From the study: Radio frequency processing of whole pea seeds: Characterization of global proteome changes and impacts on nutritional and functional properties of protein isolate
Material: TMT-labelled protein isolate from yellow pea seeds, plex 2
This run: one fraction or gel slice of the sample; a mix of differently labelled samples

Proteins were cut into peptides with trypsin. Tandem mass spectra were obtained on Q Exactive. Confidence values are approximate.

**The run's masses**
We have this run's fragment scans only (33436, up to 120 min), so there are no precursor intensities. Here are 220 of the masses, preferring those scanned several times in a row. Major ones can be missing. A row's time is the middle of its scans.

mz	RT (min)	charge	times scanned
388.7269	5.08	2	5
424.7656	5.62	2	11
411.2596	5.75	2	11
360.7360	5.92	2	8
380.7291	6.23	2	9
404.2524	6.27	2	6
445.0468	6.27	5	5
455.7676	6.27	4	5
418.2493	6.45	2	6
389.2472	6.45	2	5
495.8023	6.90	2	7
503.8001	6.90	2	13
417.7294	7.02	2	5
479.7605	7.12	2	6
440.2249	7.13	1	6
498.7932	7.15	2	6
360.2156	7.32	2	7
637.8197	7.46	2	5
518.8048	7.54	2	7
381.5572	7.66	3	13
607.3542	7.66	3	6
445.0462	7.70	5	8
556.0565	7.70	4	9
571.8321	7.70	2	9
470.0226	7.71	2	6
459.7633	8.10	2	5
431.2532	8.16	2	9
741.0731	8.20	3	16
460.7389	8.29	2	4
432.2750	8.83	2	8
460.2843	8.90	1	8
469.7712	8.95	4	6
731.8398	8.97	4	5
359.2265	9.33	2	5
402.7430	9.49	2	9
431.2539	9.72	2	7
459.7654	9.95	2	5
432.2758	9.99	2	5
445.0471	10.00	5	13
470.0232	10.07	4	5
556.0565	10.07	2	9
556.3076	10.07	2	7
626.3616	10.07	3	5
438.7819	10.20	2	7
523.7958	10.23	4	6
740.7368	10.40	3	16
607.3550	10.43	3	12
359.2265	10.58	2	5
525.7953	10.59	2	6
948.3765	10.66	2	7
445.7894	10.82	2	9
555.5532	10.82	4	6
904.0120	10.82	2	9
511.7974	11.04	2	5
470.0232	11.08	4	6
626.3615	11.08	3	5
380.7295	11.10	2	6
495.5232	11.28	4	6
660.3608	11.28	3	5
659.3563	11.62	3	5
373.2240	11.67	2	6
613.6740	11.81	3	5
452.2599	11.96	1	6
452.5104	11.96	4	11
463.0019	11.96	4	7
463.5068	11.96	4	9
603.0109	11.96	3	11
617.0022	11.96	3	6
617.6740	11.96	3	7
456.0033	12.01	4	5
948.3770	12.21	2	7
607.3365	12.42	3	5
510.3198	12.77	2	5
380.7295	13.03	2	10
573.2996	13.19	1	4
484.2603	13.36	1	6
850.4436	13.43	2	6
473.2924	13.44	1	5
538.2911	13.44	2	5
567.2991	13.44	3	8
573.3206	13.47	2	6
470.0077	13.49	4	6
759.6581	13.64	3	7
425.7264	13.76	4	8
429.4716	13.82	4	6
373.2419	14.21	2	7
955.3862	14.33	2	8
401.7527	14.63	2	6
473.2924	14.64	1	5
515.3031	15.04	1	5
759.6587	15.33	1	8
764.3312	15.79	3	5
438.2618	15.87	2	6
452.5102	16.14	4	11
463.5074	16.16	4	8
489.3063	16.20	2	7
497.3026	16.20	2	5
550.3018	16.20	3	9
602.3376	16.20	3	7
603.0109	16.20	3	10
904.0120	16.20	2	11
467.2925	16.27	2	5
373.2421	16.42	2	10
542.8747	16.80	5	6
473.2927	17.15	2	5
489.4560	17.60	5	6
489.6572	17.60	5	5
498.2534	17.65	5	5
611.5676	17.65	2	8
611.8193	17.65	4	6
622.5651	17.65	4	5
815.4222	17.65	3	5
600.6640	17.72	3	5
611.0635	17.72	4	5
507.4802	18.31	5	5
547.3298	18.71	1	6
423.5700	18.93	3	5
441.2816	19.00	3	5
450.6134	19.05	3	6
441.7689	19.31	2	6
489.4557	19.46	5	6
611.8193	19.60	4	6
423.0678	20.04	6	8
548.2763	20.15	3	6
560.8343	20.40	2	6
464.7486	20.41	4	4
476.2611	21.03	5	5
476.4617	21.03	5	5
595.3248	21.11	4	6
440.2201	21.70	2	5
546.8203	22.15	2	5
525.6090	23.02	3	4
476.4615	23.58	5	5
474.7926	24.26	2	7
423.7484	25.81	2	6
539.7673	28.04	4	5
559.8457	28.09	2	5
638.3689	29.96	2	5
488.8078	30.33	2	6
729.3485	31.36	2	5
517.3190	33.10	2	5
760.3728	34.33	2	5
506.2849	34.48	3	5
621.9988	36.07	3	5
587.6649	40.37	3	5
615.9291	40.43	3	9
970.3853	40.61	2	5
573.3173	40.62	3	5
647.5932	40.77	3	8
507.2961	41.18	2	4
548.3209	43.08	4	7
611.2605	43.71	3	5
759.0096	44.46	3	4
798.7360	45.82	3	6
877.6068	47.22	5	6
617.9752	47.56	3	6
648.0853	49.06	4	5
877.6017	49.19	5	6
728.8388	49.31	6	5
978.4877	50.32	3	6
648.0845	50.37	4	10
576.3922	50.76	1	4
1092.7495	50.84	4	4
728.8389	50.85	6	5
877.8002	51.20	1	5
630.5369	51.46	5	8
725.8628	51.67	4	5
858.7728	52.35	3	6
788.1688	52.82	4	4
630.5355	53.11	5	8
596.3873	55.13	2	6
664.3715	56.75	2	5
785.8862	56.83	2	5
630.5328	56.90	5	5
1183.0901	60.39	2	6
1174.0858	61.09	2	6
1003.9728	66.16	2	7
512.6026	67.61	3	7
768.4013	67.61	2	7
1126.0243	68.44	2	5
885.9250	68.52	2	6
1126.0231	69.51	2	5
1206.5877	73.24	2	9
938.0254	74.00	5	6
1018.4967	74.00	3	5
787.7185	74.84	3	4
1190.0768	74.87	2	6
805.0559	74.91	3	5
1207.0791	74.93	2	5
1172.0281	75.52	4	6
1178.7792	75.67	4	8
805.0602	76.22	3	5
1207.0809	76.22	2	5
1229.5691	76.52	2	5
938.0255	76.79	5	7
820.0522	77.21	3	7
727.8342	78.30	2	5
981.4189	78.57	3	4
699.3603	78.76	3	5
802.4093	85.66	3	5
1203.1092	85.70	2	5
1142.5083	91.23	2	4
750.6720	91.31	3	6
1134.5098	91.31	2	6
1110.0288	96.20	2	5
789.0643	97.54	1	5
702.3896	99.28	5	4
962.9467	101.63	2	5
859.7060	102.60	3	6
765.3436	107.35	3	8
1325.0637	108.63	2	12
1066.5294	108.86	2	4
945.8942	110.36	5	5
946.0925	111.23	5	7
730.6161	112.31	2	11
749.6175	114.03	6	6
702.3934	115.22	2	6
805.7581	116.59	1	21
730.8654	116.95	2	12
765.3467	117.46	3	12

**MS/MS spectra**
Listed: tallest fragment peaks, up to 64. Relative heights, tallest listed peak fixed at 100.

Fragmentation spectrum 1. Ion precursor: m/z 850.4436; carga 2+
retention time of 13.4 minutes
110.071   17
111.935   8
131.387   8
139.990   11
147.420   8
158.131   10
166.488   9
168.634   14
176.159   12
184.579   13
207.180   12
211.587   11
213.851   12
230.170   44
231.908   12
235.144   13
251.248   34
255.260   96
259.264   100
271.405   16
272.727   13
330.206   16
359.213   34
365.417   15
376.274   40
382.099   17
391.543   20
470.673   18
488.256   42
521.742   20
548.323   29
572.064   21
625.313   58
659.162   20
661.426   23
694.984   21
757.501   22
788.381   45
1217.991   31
Peak labels:
immonium H	110.071
cleaved tag	230.170
b1	359.213
y1	376.274
b2	488.256
y3	548.323
b3	625.313
b4	788.381
Candidate peptides:
1) (tmt)-EEHYVQHGDK(tmt), probability 0.98
Source protein: Dehydrin (KIW84_011009, A0A9D4YMF5)

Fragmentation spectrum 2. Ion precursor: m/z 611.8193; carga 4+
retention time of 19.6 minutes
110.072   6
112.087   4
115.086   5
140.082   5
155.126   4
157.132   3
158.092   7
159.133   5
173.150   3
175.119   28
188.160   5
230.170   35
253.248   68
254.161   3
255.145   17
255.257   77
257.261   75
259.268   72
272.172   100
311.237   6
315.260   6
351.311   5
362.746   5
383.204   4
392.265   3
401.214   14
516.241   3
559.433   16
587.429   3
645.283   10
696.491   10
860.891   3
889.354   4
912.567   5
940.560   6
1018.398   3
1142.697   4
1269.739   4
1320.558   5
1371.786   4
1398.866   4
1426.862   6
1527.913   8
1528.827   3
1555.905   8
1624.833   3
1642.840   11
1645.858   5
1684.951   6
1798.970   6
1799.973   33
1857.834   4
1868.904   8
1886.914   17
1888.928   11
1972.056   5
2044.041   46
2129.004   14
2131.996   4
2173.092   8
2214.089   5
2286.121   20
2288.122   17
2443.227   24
Peak labels:
immonium H	110.072
immonium R-NH3	112.087
y1-NH3	158.092
y1	175.119
cleaved tag	230.170
y2-H2O	254.161
y2-NH3	255.145
y2	272.172
b2++	362.746
y3-H2O	383.204
y3	401.214
y4	516.241
a1	559.433
b1	587.429
y5	645.283
a2	696.491
y12++	860.891
y7	889.354
a4	912.567
b4	940.560
y8	1018.398
a6	1398.866
b6	1426.862
a7	1527.913
b7	1555.905
b8	1684.951
b9	1799.973
y13	1857.834
b11	2044.041
b12	2173.092
Candidate peptides:
1) (tmt)-K(tmt)HSEK(tmt)EEEDEDEPR, probability 0.99
Source protein: Cupin type-1 domain-containing protein (KIW84_063801, A0A9D4W9W0)

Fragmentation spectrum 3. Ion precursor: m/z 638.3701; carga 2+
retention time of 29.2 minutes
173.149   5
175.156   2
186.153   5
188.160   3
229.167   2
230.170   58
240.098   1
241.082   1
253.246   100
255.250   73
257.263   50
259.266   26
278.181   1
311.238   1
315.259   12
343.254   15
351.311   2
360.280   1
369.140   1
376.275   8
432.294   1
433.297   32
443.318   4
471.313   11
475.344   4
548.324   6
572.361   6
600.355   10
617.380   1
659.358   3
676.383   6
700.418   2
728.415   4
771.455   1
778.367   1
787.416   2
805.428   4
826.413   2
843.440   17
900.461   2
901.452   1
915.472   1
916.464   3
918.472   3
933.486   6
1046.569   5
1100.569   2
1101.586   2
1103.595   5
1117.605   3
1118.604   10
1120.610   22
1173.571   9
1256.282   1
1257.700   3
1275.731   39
Peak labels:
cleaved tag	230.170
a1	315.259
b1	343.254
y1	376.275
y2	433.297
a2	443.318
b2	471.313
y3	548.324
a3	572.361
b3	600.355
y4-NH3	659.358
y4	676.383
a4	700.418
b4	728.415
y5-H2O	787.416
y5	805.428
b5-NH3	826.413
b5	843.440
b6	900.461
y6-H2O	915.472
y6-NH3	916.464
y6	933.486
parent	1275.731
Candidate peptides:
1) (tmt)-LQEQDGK(tmt), probability 0.99
Source protein: Poly [ADP-ribose] polymerase (KIW84_074439, A0A9D4VTX5)

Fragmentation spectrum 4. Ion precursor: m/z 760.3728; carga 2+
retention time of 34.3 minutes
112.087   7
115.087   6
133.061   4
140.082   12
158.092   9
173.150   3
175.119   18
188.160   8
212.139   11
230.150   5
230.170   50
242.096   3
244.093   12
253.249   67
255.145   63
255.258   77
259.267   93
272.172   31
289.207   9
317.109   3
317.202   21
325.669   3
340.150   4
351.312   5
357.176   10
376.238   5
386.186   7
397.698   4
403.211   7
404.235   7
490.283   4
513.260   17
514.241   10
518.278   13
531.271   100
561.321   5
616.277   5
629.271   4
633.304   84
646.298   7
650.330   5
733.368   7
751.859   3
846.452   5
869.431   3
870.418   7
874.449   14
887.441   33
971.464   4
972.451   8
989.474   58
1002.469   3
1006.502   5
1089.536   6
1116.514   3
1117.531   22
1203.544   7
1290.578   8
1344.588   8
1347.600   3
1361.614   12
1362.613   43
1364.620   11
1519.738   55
Peak labels:
immonium R-NH3	112.087
y1-NH3	158.092
y1	175.119
cleaved tag	230.170
int(N(deam)Q)	244.093
y2-NH3	255.145
y2	272.172
a1	289.207
int(SNN(deam))	317.109
b1	317.202
int(N(deam)QL)	357.176
a2	376.238
y3-NH3	386.186
y3	403.211
b2	404.235
a3	490.283
y4-H2O	513.260
y4-NH3	514.241
b3	518.278
y4	531.271
b4-NH3	616.277
y5-NH3	629.271
b4	633.304
y5	646.298
parent-NH3++	751.859
a6	846.452
y7-H2O	869.431
y7-NH3	870.418
b6	874.449
y7	887.441
b7-H2O	971.464
b7-NH3	972.451
b7	989.474
y8	1002.469
a8	1089.536
y9	1116.514
b8	1117.531
y10	1203.544
parent	1519.738
Candidate peptides:
1) (tmt)-SSNN(deam)QLDQMPR, probability 0.99
Source protein: Legumin A2 (LEGA2, P15838) (or a close relative)

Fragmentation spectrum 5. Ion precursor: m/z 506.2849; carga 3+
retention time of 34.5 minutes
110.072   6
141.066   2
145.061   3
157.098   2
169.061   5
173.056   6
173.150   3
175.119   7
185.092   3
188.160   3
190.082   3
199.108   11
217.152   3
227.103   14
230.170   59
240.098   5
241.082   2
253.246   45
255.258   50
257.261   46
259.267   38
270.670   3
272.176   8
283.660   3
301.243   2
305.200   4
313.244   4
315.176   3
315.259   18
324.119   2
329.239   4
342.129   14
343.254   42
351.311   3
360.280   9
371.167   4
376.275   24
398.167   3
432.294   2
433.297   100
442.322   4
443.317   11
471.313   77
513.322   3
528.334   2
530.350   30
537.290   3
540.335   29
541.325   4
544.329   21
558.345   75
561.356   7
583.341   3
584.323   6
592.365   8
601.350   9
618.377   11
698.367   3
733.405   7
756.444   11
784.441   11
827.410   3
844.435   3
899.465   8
Peak labels:
int(DG-CO)	145.061
int(SP-CO)	157.098
int(DG)	173.056
int(SP)	185.092
int(PE-CO)	199.108
y2++	217.152
int(PE)	227.103
cleaved tag	230.170
a1	315.259
int(PED-H2O)	324.119
int(PED)	342.129
b1	343.254
y1	376.275
y2	433.297
a2	443.317
b2	471.313
a3	530.350
b3-H2O	540.335
y3-NH3	544.329
b3	558.345
y3	561.356
y4-NH3	601.350
y4	618.377
y5	733.405
a5	756.444
b5	784.441
y6-H2O	844.435
b6	899.465
Candidate peptides:
1) (tmt)-LQSPEDGQGK(tmt), probability 0.99
Source protein: Cupin type-1 domain-containing protein (KIW84_032049, A0A9D4XTC5)

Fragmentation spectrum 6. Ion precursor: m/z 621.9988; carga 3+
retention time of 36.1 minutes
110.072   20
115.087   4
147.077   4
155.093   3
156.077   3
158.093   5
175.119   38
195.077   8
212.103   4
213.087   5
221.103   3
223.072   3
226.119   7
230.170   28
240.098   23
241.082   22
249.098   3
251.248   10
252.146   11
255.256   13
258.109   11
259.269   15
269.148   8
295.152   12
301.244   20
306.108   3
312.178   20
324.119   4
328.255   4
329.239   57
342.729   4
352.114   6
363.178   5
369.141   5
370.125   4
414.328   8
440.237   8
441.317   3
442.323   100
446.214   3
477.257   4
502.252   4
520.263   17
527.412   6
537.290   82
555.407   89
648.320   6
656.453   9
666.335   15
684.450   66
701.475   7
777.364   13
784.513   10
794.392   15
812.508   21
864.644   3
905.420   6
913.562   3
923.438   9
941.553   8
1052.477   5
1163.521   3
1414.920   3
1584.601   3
Peak labels:
immonium H	110.072
y1-NH3	158.093
y1	175.119
int(PQ)	226.119
cleaved tag	230.170
int(EQ-H2O)	240.098
int(EQ)	258.109
y4++	269.148
y2-NH3	295.152
a1	301.244
y2	312.178
b1	329.239
int(PQH)	363.178
a2	414.328
y3	440.237
b2	442.323
y4-NH3	520.263
a3	527.412
y4	537.290
b3	555.407
y5-H2O	648.320
a4	656.453
y5	666.335
b4	684.450
y6-NH3	777.364
a5	784.513
y6	794.392
b5	812.508
y7-H2O	905.420
a6	913.562
y7	923.438
b6	941.553
y8	1052.477
Candidate peptides:
1) (tmt)-VLLEQQ(deam)EQEPQHR, probability 0.99
Source protein: Vicilin 47k (vc-2, D3VNE2)

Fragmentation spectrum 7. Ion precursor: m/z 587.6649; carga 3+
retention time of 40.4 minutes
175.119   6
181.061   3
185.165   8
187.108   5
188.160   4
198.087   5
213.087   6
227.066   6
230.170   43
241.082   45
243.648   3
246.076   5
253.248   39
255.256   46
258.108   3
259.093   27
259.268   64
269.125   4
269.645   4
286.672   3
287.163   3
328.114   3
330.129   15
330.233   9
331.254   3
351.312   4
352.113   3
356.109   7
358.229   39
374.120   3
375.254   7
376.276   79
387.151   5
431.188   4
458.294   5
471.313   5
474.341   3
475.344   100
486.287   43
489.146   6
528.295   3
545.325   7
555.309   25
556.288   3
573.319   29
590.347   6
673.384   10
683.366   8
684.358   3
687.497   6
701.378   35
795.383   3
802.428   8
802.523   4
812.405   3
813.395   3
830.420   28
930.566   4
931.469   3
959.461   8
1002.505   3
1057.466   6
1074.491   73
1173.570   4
Peak labels:
cleaved tag	230.170
int(EE-H2O)	241.082
int(QE)	258.108
int(EE)	259.093
a1	330.233
int(EEN(deam)-H2O)	356.109
b1	358.229
int(EEN(deam))	374.120
y1	376.276
int(QEE)	387.151
a2	458.294
y2	475.344
b2	486.287
a3	545.325
b3-H2O	555.309
b3-NH3	556.288
b3	573.319
a4	673.384
b4-H2O	683.366
b4-NH3	684.358
y4	687.497
b4	701.378
a5	802.428
y5	802.523
b5-H2O	812.405
b5-NH3	813.395
b5	830.420
a6	931.469
b6	959.461
b7-NH3	1057.466
b7	1074.491
Candidate peptides:
1) (tmt)-QQSQEEN(deam)VIVK(tmt), probability 0.99
Source protein: Vicilin (P13918)

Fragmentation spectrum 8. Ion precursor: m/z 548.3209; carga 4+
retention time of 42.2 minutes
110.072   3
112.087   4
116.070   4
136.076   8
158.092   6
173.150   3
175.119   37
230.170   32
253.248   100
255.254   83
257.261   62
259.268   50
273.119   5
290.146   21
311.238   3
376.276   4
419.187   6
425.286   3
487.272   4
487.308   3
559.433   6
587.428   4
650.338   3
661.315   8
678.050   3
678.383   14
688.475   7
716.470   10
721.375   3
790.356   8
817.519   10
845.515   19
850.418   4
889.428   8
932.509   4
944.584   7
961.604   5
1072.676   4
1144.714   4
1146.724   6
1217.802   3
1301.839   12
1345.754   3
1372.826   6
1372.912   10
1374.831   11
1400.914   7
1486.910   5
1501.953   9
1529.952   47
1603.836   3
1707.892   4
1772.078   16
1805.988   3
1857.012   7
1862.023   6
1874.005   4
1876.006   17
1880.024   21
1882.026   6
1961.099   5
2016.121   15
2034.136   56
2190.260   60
Peak labels:
immonium R-NH3	112.087
y1-NH3	158.092
y1	175.119
cleaved tag	230.170
y2-NH3	273.119
y2	290.146
y3	419.187
a1	559.433
b1	587.428
y5	661.315
a2	688.475
b2	716.470
y6	790.356
a3	817.519
b3	845.515
y7	889.428
b4	944.584
b5	1301.839
y9	1345.754
a6	1372.912
b6	1400.914
a7	1501.953
b7	1529.952
y11	1603.836
b9	1772.078
parent	2190.260
Candidate peptides:
1) (tmt)-K(tmt)EEVK(tmt)VEIEEDR, probability 0.99
Source protein: SHSP domain-containing protein (KIW84_021205, A0A9D4Y754)

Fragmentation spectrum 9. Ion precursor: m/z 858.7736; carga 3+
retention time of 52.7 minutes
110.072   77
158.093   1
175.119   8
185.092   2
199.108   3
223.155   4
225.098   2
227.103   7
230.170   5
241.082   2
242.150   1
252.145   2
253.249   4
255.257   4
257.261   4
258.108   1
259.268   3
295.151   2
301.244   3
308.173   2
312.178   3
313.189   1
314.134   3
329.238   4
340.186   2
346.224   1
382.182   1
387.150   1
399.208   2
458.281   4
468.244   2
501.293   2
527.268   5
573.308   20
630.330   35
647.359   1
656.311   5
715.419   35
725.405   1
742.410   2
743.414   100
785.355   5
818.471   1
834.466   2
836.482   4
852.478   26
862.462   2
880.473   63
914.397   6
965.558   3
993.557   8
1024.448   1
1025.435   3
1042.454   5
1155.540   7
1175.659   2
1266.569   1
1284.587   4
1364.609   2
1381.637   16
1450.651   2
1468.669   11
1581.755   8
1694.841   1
Peak labels:
immonium H	110.072
y1-NH3	158.093
y1	175.119
int(SP)	185.092
int(PE-CO)	199.108
int(SH)	225.098
int(PE)	227.103
cleaved tag	230.170
int(LQ)	242.150
int(QE)	258.108
y2-NH3	295.151
a1	301.244
int(GLH)	308.173
y2	312.178
int(SPE)	314.134
b1	329.238
int(PEL)	340.186
y3-NH3	382.182
int(QEE)	387.150
y3	399.208
b2	458.281
int(PELQ)	468.244
y4	527.268
b3	573.308
b4	630.330
y5	656.311
a5	715.419
b5-H2O	725.405
b5	743.414
y6	785.355
a6	852.478
b6-H2O	862.462
b6	880.473
y7	914.397
a7	965.558
b7	993.557
y8-H2O	1024.448
y8-NH3	1025.435
y8	1042.454
y9	1155.540
b9-H2O	1175.659
y10-H2O	1266.569
y10	1284.587
y11-NH3	1364.609
y11	1381.637
y12-H2O	1450.651
y12	1468.669
y13	1581.755
y14	1694.841
Candidate peptides:
1) (tmt)-VEDGLHIISPELQEEEQSHR, probability 0.99
Source protein: Cupin type-1 domain-containing protein (KIW84_061704, A0A9D4W4Y0)

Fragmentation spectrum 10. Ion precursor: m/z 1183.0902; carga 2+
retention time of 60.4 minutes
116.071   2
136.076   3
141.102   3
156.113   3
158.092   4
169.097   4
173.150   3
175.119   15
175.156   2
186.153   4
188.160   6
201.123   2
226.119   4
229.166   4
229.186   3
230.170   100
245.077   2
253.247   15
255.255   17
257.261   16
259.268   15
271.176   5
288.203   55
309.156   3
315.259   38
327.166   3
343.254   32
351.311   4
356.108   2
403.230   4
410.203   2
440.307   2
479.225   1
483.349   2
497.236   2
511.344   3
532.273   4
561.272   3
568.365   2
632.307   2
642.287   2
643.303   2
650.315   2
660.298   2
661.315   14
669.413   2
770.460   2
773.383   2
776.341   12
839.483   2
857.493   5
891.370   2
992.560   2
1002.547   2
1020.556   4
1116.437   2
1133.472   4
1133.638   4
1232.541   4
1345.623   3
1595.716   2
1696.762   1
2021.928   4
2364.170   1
Peak labels:
immonium Y	136.076
int(PA-CO)	141.102
y1-NH3	158.092
int(PA)	169.097
y1	175.119
int(PAG)	226.119
cleaved tag	230.170
int(DE)	245.077
y2-NH3	271.176
y2	288.203
a1	315.259
int(PAGT)	327.166
b1	343.254
y3	403.230
b2	440.307
a3	483.349
b3	511.344
y4	532.273
b4	568.365
y5-H2O	643.303
y5	661.315
b5	669.413
b6	770.460
y6	776.341
b7-H2O	839.483
b7	857.493
y7	891.370
a8	992.560
b8-H2O	1002.547
b8	1020.556
y9-NH3	1116.437
y9	1133.472
b9	1133.638
y10	1232.541
y11	1345.623
y13	1595.716
y14	1696.762
Candidate peptides:
1) (tmt)-IPAGTTSYLVNQDDEEDLR, probability 0.50
2) (tmt)-LPAGTTSYLVNQDDEEDLR, probability 0.50
Source protein: Convicilin (cvc, Q9M3X6) (or a close relative)

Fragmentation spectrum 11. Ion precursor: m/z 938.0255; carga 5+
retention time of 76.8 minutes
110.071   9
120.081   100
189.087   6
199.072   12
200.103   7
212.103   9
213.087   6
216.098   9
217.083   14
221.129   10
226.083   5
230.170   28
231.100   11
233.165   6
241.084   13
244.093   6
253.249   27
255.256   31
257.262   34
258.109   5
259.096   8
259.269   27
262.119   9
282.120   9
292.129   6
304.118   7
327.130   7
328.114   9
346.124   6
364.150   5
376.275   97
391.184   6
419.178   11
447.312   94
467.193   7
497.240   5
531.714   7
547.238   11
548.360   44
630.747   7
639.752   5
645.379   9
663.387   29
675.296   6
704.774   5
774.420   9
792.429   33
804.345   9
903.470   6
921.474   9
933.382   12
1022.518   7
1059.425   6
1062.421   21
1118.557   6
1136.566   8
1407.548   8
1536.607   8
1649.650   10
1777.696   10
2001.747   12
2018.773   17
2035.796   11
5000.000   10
Peak labels:
immonium H	110.071
immonium F	120.081
int(ES-CO)	189.087
int(ES-H2O)	199.072
int(AQ)	200.103
int(NT)	216.098
int(ES)	217.083
int(NE-H2O)	226.083
cleaved tag	230.170
int(NE)	244.093
int(QE)	258.109
int(FN)	262.119
b3	282.120
int(SGF)	292.129
int(EES-H2O)	328.114
int(EES)	346.124
int(SEF)	364.150
y1	376.275
a4	391.184
b4	419.178
y2	447.312
b8++	467.193
b9++	531.714
b5	547.238
y3	548.360
b11-H2O++	630.747
b11++	639.752
y4-H2O	645.379
y4	663.387
b6	675.296
y5-H2O	774.420
y5	792.429
b7	804.345
y6-H2O	903.470
y6	921.474
b8	933.382
y7	1022.518
b19-H2O++	1059.425
b9	1062.421
y8-H2O	1118.557
y8	1136.566
b12	1407.548
b14	1649.650
b18-H2O	2018.773
Candidate peptides:
1) SGHHQQEEESEEQNEGNSVLSGFSSEFLAQTFNTEEDTAK(tmt), probability 0.90
Source protein: Legumin J (LEGJ, P05692)

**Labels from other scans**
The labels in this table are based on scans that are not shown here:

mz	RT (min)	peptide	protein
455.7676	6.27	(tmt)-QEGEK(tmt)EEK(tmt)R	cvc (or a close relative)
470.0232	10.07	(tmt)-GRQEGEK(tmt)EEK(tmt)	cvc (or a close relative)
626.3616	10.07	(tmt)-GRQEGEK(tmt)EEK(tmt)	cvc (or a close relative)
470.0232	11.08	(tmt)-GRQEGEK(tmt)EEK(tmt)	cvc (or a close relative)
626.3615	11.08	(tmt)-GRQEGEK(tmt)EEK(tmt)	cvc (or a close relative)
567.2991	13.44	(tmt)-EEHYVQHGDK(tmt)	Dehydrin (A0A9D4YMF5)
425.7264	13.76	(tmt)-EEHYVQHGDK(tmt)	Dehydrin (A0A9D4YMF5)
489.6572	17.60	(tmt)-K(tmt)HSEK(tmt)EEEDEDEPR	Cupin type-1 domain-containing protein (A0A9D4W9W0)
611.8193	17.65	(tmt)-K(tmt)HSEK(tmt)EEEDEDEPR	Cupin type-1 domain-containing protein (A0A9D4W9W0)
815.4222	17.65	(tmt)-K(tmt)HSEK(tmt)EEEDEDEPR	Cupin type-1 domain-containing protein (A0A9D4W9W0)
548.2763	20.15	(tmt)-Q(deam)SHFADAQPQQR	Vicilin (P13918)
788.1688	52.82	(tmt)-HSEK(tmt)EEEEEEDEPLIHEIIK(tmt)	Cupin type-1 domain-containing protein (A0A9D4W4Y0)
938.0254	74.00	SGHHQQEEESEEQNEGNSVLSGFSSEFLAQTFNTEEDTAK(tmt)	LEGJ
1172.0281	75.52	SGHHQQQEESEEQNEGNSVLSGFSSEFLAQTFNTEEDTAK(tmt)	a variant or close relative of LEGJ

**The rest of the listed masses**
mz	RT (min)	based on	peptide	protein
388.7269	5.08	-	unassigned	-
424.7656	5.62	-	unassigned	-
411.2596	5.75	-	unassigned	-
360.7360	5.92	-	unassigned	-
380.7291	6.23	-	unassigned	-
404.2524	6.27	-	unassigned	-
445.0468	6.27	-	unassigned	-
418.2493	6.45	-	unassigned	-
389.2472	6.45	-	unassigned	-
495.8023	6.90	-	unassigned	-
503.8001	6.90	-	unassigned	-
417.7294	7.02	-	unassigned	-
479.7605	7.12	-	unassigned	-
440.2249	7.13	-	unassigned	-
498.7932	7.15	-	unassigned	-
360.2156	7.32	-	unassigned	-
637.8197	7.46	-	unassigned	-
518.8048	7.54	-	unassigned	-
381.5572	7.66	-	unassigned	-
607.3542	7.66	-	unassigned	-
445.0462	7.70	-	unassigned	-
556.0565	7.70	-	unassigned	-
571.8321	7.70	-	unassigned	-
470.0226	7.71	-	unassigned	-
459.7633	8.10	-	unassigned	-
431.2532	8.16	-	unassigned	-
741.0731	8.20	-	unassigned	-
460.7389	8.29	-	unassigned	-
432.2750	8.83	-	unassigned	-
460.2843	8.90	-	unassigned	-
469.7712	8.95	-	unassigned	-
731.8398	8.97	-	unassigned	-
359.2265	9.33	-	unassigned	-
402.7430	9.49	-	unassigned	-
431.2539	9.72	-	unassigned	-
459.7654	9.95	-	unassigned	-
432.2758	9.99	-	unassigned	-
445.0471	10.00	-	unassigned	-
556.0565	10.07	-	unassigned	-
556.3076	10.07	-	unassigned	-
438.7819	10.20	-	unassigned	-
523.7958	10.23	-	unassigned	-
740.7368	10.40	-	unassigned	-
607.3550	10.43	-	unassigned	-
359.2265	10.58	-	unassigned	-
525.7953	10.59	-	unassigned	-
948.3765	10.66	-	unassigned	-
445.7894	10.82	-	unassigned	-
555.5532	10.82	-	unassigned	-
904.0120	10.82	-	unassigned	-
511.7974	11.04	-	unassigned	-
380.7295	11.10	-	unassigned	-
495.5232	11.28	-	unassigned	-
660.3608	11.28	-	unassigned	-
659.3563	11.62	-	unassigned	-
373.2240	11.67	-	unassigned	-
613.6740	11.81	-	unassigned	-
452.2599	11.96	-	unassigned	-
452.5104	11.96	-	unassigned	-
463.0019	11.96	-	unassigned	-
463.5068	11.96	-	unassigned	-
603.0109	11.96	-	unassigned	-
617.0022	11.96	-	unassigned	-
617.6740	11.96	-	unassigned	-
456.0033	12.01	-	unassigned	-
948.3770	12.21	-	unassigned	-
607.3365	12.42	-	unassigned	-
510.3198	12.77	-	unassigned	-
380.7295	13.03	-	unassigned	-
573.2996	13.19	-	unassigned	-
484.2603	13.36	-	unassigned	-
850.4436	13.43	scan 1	(tmt)-EEHYVQHGDK(tmt)	Dehydrin (A0A9D4YMF5)
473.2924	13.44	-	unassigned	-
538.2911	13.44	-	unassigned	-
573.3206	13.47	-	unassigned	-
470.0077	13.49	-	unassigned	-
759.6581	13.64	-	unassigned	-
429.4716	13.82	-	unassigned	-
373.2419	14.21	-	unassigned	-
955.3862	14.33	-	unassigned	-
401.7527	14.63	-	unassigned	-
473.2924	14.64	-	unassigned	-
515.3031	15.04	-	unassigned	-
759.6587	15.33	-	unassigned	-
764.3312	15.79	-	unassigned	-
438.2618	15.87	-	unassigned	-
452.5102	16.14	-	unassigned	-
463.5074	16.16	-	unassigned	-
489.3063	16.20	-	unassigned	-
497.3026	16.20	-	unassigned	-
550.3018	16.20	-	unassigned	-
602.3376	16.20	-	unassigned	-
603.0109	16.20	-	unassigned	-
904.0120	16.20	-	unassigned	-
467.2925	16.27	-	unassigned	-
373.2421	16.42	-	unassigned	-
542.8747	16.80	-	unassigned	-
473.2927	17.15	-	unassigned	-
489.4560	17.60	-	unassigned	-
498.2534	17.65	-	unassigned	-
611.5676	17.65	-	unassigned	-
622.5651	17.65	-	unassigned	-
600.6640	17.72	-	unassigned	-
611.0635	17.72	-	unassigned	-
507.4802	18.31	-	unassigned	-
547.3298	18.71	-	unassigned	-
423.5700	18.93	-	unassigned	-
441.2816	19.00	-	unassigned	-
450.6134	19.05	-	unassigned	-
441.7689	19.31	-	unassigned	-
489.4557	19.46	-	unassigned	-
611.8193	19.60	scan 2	(tmt)-K(tmt)HSEK(tmt)EEEDEDEPR	Cupin type-1 domain-containing protein (A0A9D4W9W0)
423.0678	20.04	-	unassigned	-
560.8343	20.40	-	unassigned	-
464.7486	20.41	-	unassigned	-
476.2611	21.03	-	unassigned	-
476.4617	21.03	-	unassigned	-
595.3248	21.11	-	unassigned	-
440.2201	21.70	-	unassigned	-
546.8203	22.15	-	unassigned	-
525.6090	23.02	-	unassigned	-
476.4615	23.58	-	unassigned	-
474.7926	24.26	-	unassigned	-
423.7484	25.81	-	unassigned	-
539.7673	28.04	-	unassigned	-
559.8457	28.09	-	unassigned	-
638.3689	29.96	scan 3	(tmt)-LQEQDGK(tmt)	Poly [ADP-ribose] polymerase (A0A9D4VTX5)
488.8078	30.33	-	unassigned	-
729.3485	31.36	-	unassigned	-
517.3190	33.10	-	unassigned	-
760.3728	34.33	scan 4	(tmt)-SSNN(deam)QLDQMPR	LEGA2 (or a close relative)
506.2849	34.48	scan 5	(tmt)-LQSPEDGQGK(tmt)	Cupin type-1 domain-containing protein (A0A9D4XTC5)
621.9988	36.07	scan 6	(tmt)-VLLEQQ(deam)EQEPQHR	vc-2
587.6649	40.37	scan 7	(tmt)-QQSQEEN(deam)VIVK(tmt)	Vicilin (P13918)
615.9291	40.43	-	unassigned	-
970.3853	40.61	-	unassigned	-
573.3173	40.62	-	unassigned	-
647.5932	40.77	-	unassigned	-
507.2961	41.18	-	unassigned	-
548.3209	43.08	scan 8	(tmt)-K(tmt)EEVK(tmt)VEIEEDR	SHSP domain-containing protein (A0A9D4Y754)
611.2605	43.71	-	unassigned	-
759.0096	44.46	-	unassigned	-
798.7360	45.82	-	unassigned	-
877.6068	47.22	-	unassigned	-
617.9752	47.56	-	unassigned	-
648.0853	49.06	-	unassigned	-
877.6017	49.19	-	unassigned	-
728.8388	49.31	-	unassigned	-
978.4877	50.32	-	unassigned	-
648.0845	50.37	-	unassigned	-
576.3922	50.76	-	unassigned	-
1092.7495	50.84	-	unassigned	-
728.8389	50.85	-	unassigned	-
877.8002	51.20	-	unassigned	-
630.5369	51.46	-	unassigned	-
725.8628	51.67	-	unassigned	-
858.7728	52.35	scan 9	(tmt)-VEDGLHIISPELQEEEQSHR	Cupin type-1 domain-containing protein (A0A9D4W4Y0)
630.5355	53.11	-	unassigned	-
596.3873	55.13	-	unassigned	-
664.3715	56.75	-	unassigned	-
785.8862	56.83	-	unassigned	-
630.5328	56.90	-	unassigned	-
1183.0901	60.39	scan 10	(tmt)-IPAGTTSYLVNQDDEEDLR (I or L uncertain)	cvc (or a close relative)
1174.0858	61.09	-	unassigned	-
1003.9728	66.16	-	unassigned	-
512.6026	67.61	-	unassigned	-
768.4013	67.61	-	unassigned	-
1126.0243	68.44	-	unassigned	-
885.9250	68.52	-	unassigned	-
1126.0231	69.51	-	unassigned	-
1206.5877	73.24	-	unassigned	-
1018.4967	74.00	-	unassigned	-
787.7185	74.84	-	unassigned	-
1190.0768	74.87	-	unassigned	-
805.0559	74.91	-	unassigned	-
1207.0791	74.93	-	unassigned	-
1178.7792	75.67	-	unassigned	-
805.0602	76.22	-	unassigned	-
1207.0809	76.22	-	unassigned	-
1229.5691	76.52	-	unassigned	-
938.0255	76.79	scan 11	SGHHQQEEESEEQNEGNSVLSGFSSEFLAQTFNTEEDTAK(tmt)	LEGJ
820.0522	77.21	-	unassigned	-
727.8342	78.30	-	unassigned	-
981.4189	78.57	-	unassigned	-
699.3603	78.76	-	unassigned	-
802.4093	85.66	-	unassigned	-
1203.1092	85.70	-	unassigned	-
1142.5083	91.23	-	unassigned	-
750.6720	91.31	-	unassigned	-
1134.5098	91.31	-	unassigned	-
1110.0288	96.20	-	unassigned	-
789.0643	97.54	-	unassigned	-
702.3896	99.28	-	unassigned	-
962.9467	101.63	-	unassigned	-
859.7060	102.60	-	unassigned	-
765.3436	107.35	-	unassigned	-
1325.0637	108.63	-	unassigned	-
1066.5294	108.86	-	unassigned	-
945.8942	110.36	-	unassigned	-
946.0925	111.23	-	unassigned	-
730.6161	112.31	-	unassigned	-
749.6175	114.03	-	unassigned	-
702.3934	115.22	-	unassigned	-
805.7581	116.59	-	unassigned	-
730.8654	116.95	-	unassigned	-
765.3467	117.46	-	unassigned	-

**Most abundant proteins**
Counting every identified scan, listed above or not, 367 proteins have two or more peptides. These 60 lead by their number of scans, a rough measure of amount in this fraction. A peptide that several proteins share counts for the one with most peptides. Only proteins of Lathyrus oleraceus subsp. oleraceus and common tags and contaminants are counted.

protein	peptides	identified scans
Convicilin (cvc, Q9M3X6)	69	226
Vicilin (P13918)	44	129
Vicilin 47k (vc-2, D3VNE2)	40	116
Legumin J (LEGJ, P05692)	35	111
p54 protein (p54, O49927)	17	86
Legumin A2 (LEGA2, P15838)	32	77
Cupin type-1 domain-containing protein (KIW84_032049, A0A9D4XTC5)	26	74
Cupin type-1 domain-containing protein (KIW84_061704, A0A9D4W4Y0)	26	73
Uncharacterized protein (KIW84_040763, A0A9D5AKI1)	32	69
Cupin type-1 domain-containing protein (KIW84_063801, A0A9D4W9W0)	22	68
Cupin type-1 domain-containing protein (KIW84_024656, A0A9D5BCZ9)	27	53
Cupin type-1 domain-containing protein (KIW84_050650, A0A9D5AEW2)	23	50
Late embryogenesis abundant protein ECP63-like domain-containing protein (KIW84_031478, A0A9D4XRX4)	19	42
Seed biotin-containing protein SBP65 (SBP65, Q41060)	16	38
Seed biotin-containing protein SBP65 (KIW84_057599, A0A9D4X1H4)	19	36
Late embryogenesis abundant protein ECP63-like domain-containing protein (KIW84_062107, A0A9D5A5D8)	16	35
Annexin (KIW84_056064, A0A9D4WX61)	13	28
Seed linoleate 9S-lipoxygenase-3 (LOX1.3, P09918)	13	27
Dehydrin (KIW84_011009, A0A9D4YMF5)	9	25
Low-temperature-induced 65 kDa protein (KIW84_012911, A0A9D5BIT4)	14	23
Convicilin (CVCA, P13915)	12	22
Histidine kinase/HSP90-like ATPase domain-containing protein (KIW84_054678, A0A9D5AIS4)	11	22
Albumin-2 (P08688)	3	22
Cupin type-1 domain-containing protein (KIW84_056028, A0A9D4X1R0)	14	21
14-3-3-like protein (P46266)	11	21
Dehydrin DHN2 (DHN2, P28640)	11	21
Protein disulfide-isomerase (KIW84_052612, A0A9D4WP68)	11	21
Poly [ADP-ribose] polymerase (KIW84_074439, A0A9D4VTX5)	10	21
Seed linoleate 9S-lipoxygenase-2 (LOX1.2, P14856)	9	20
Uncharacterized protein (KIW84_074098, A0A9D4VSV0)	16	19
Legumin A (LEGA, P02857)	6	19
Uncharacterized protein (KIW84_015425, A0A9D5BQR4)	11	18
Glyceraldehyde-3-phosphate dehydrogenase, cytosolic (GAPC1, P34922)	10	18
NADPH-dependent aldehyde reductase 1 (KIW84_040221, A0A9D4X4R2)	9	18
Actin-7 (KIW84_052038, A0A9D4WLL4)	7	18
AAA ATPase cdc48 (KIW84_031612, A0A9D4XVS1)	12	15
Pre-tRNA nuclear export protein (KIW84_010203, A0A9D5BB72)	9	15
Chaperone protein ClpB1 (KIW84_041651, A0A9D4XAN9)	9	14
protein disulfide-isomerase (KIW84_064444, A0A9D4WBQ9)	8	14
Heat shock protein (KIW84_072960, Q8H1A6)	7	14
Luminal-binding protein 4 (KIW84_070677, A0A9D4ZUW7)	6	14
MBD domain-containing protein (KIW84_077030, A0A9D5A341)	8	12
Heat shock protein hsp70 (hsp70, Q40980)	6	11
Albumin-1 D (P62929)	5	11
SMP domain-containing protein (KIW84_056655, A0A9D4X228)	4	11
Uncharacterized protein (KIW84_011824, A0A9D5BFW8)	8	10
Alpha-1,4 glucan phosphorylase (KIW84_011729, A0A9D5BFS4)	6	10
Glucose-1-phosphate adenylyltransferase (KIW84_053106, A0A9D5AFT4)	6	10
Cytochrome P450 71A1 (KIW84_053466, A0A9D4WSV0)	4	10
60S acidic ribosomal protein P3 (KIW84_071542, A0A9D4ZW65)	4	10
SHSP domain-containing protein (KIW84_060603, A0A9D4W3E6)	3	10
Keratin, type I cytoskeletal 10 (KRT10, P13645, Homo sapiens), a common contaminant	8	9
Histone H2B (KIW84_052169, A0A9D4WP72)	7	9
60S ribosomal protein L5 (KIW84_045387, A0A9D5AU47)	6	9
NADPH-dependent aldehyde reductase 1 (KIW84_030484, A0A9D4XPH4)	6	9
Nascent polypeptide-associated complex subunit beta (KIW84_074232, A0A9D4ZXR2)	6	9
TMEM205-like domain-containing protein (KIW84_074683, A0A9D4ZYX6)	5	9
14-3-3 domain-containing protein (KIW84_057614, A0A9D4X6D3)	5	9
Ran-binding protein 1 c (KIW84_065127, A0A9D4WEG6)	5	9
Dehydrin (KIW84_050139, A0A9D5AE83)	5	9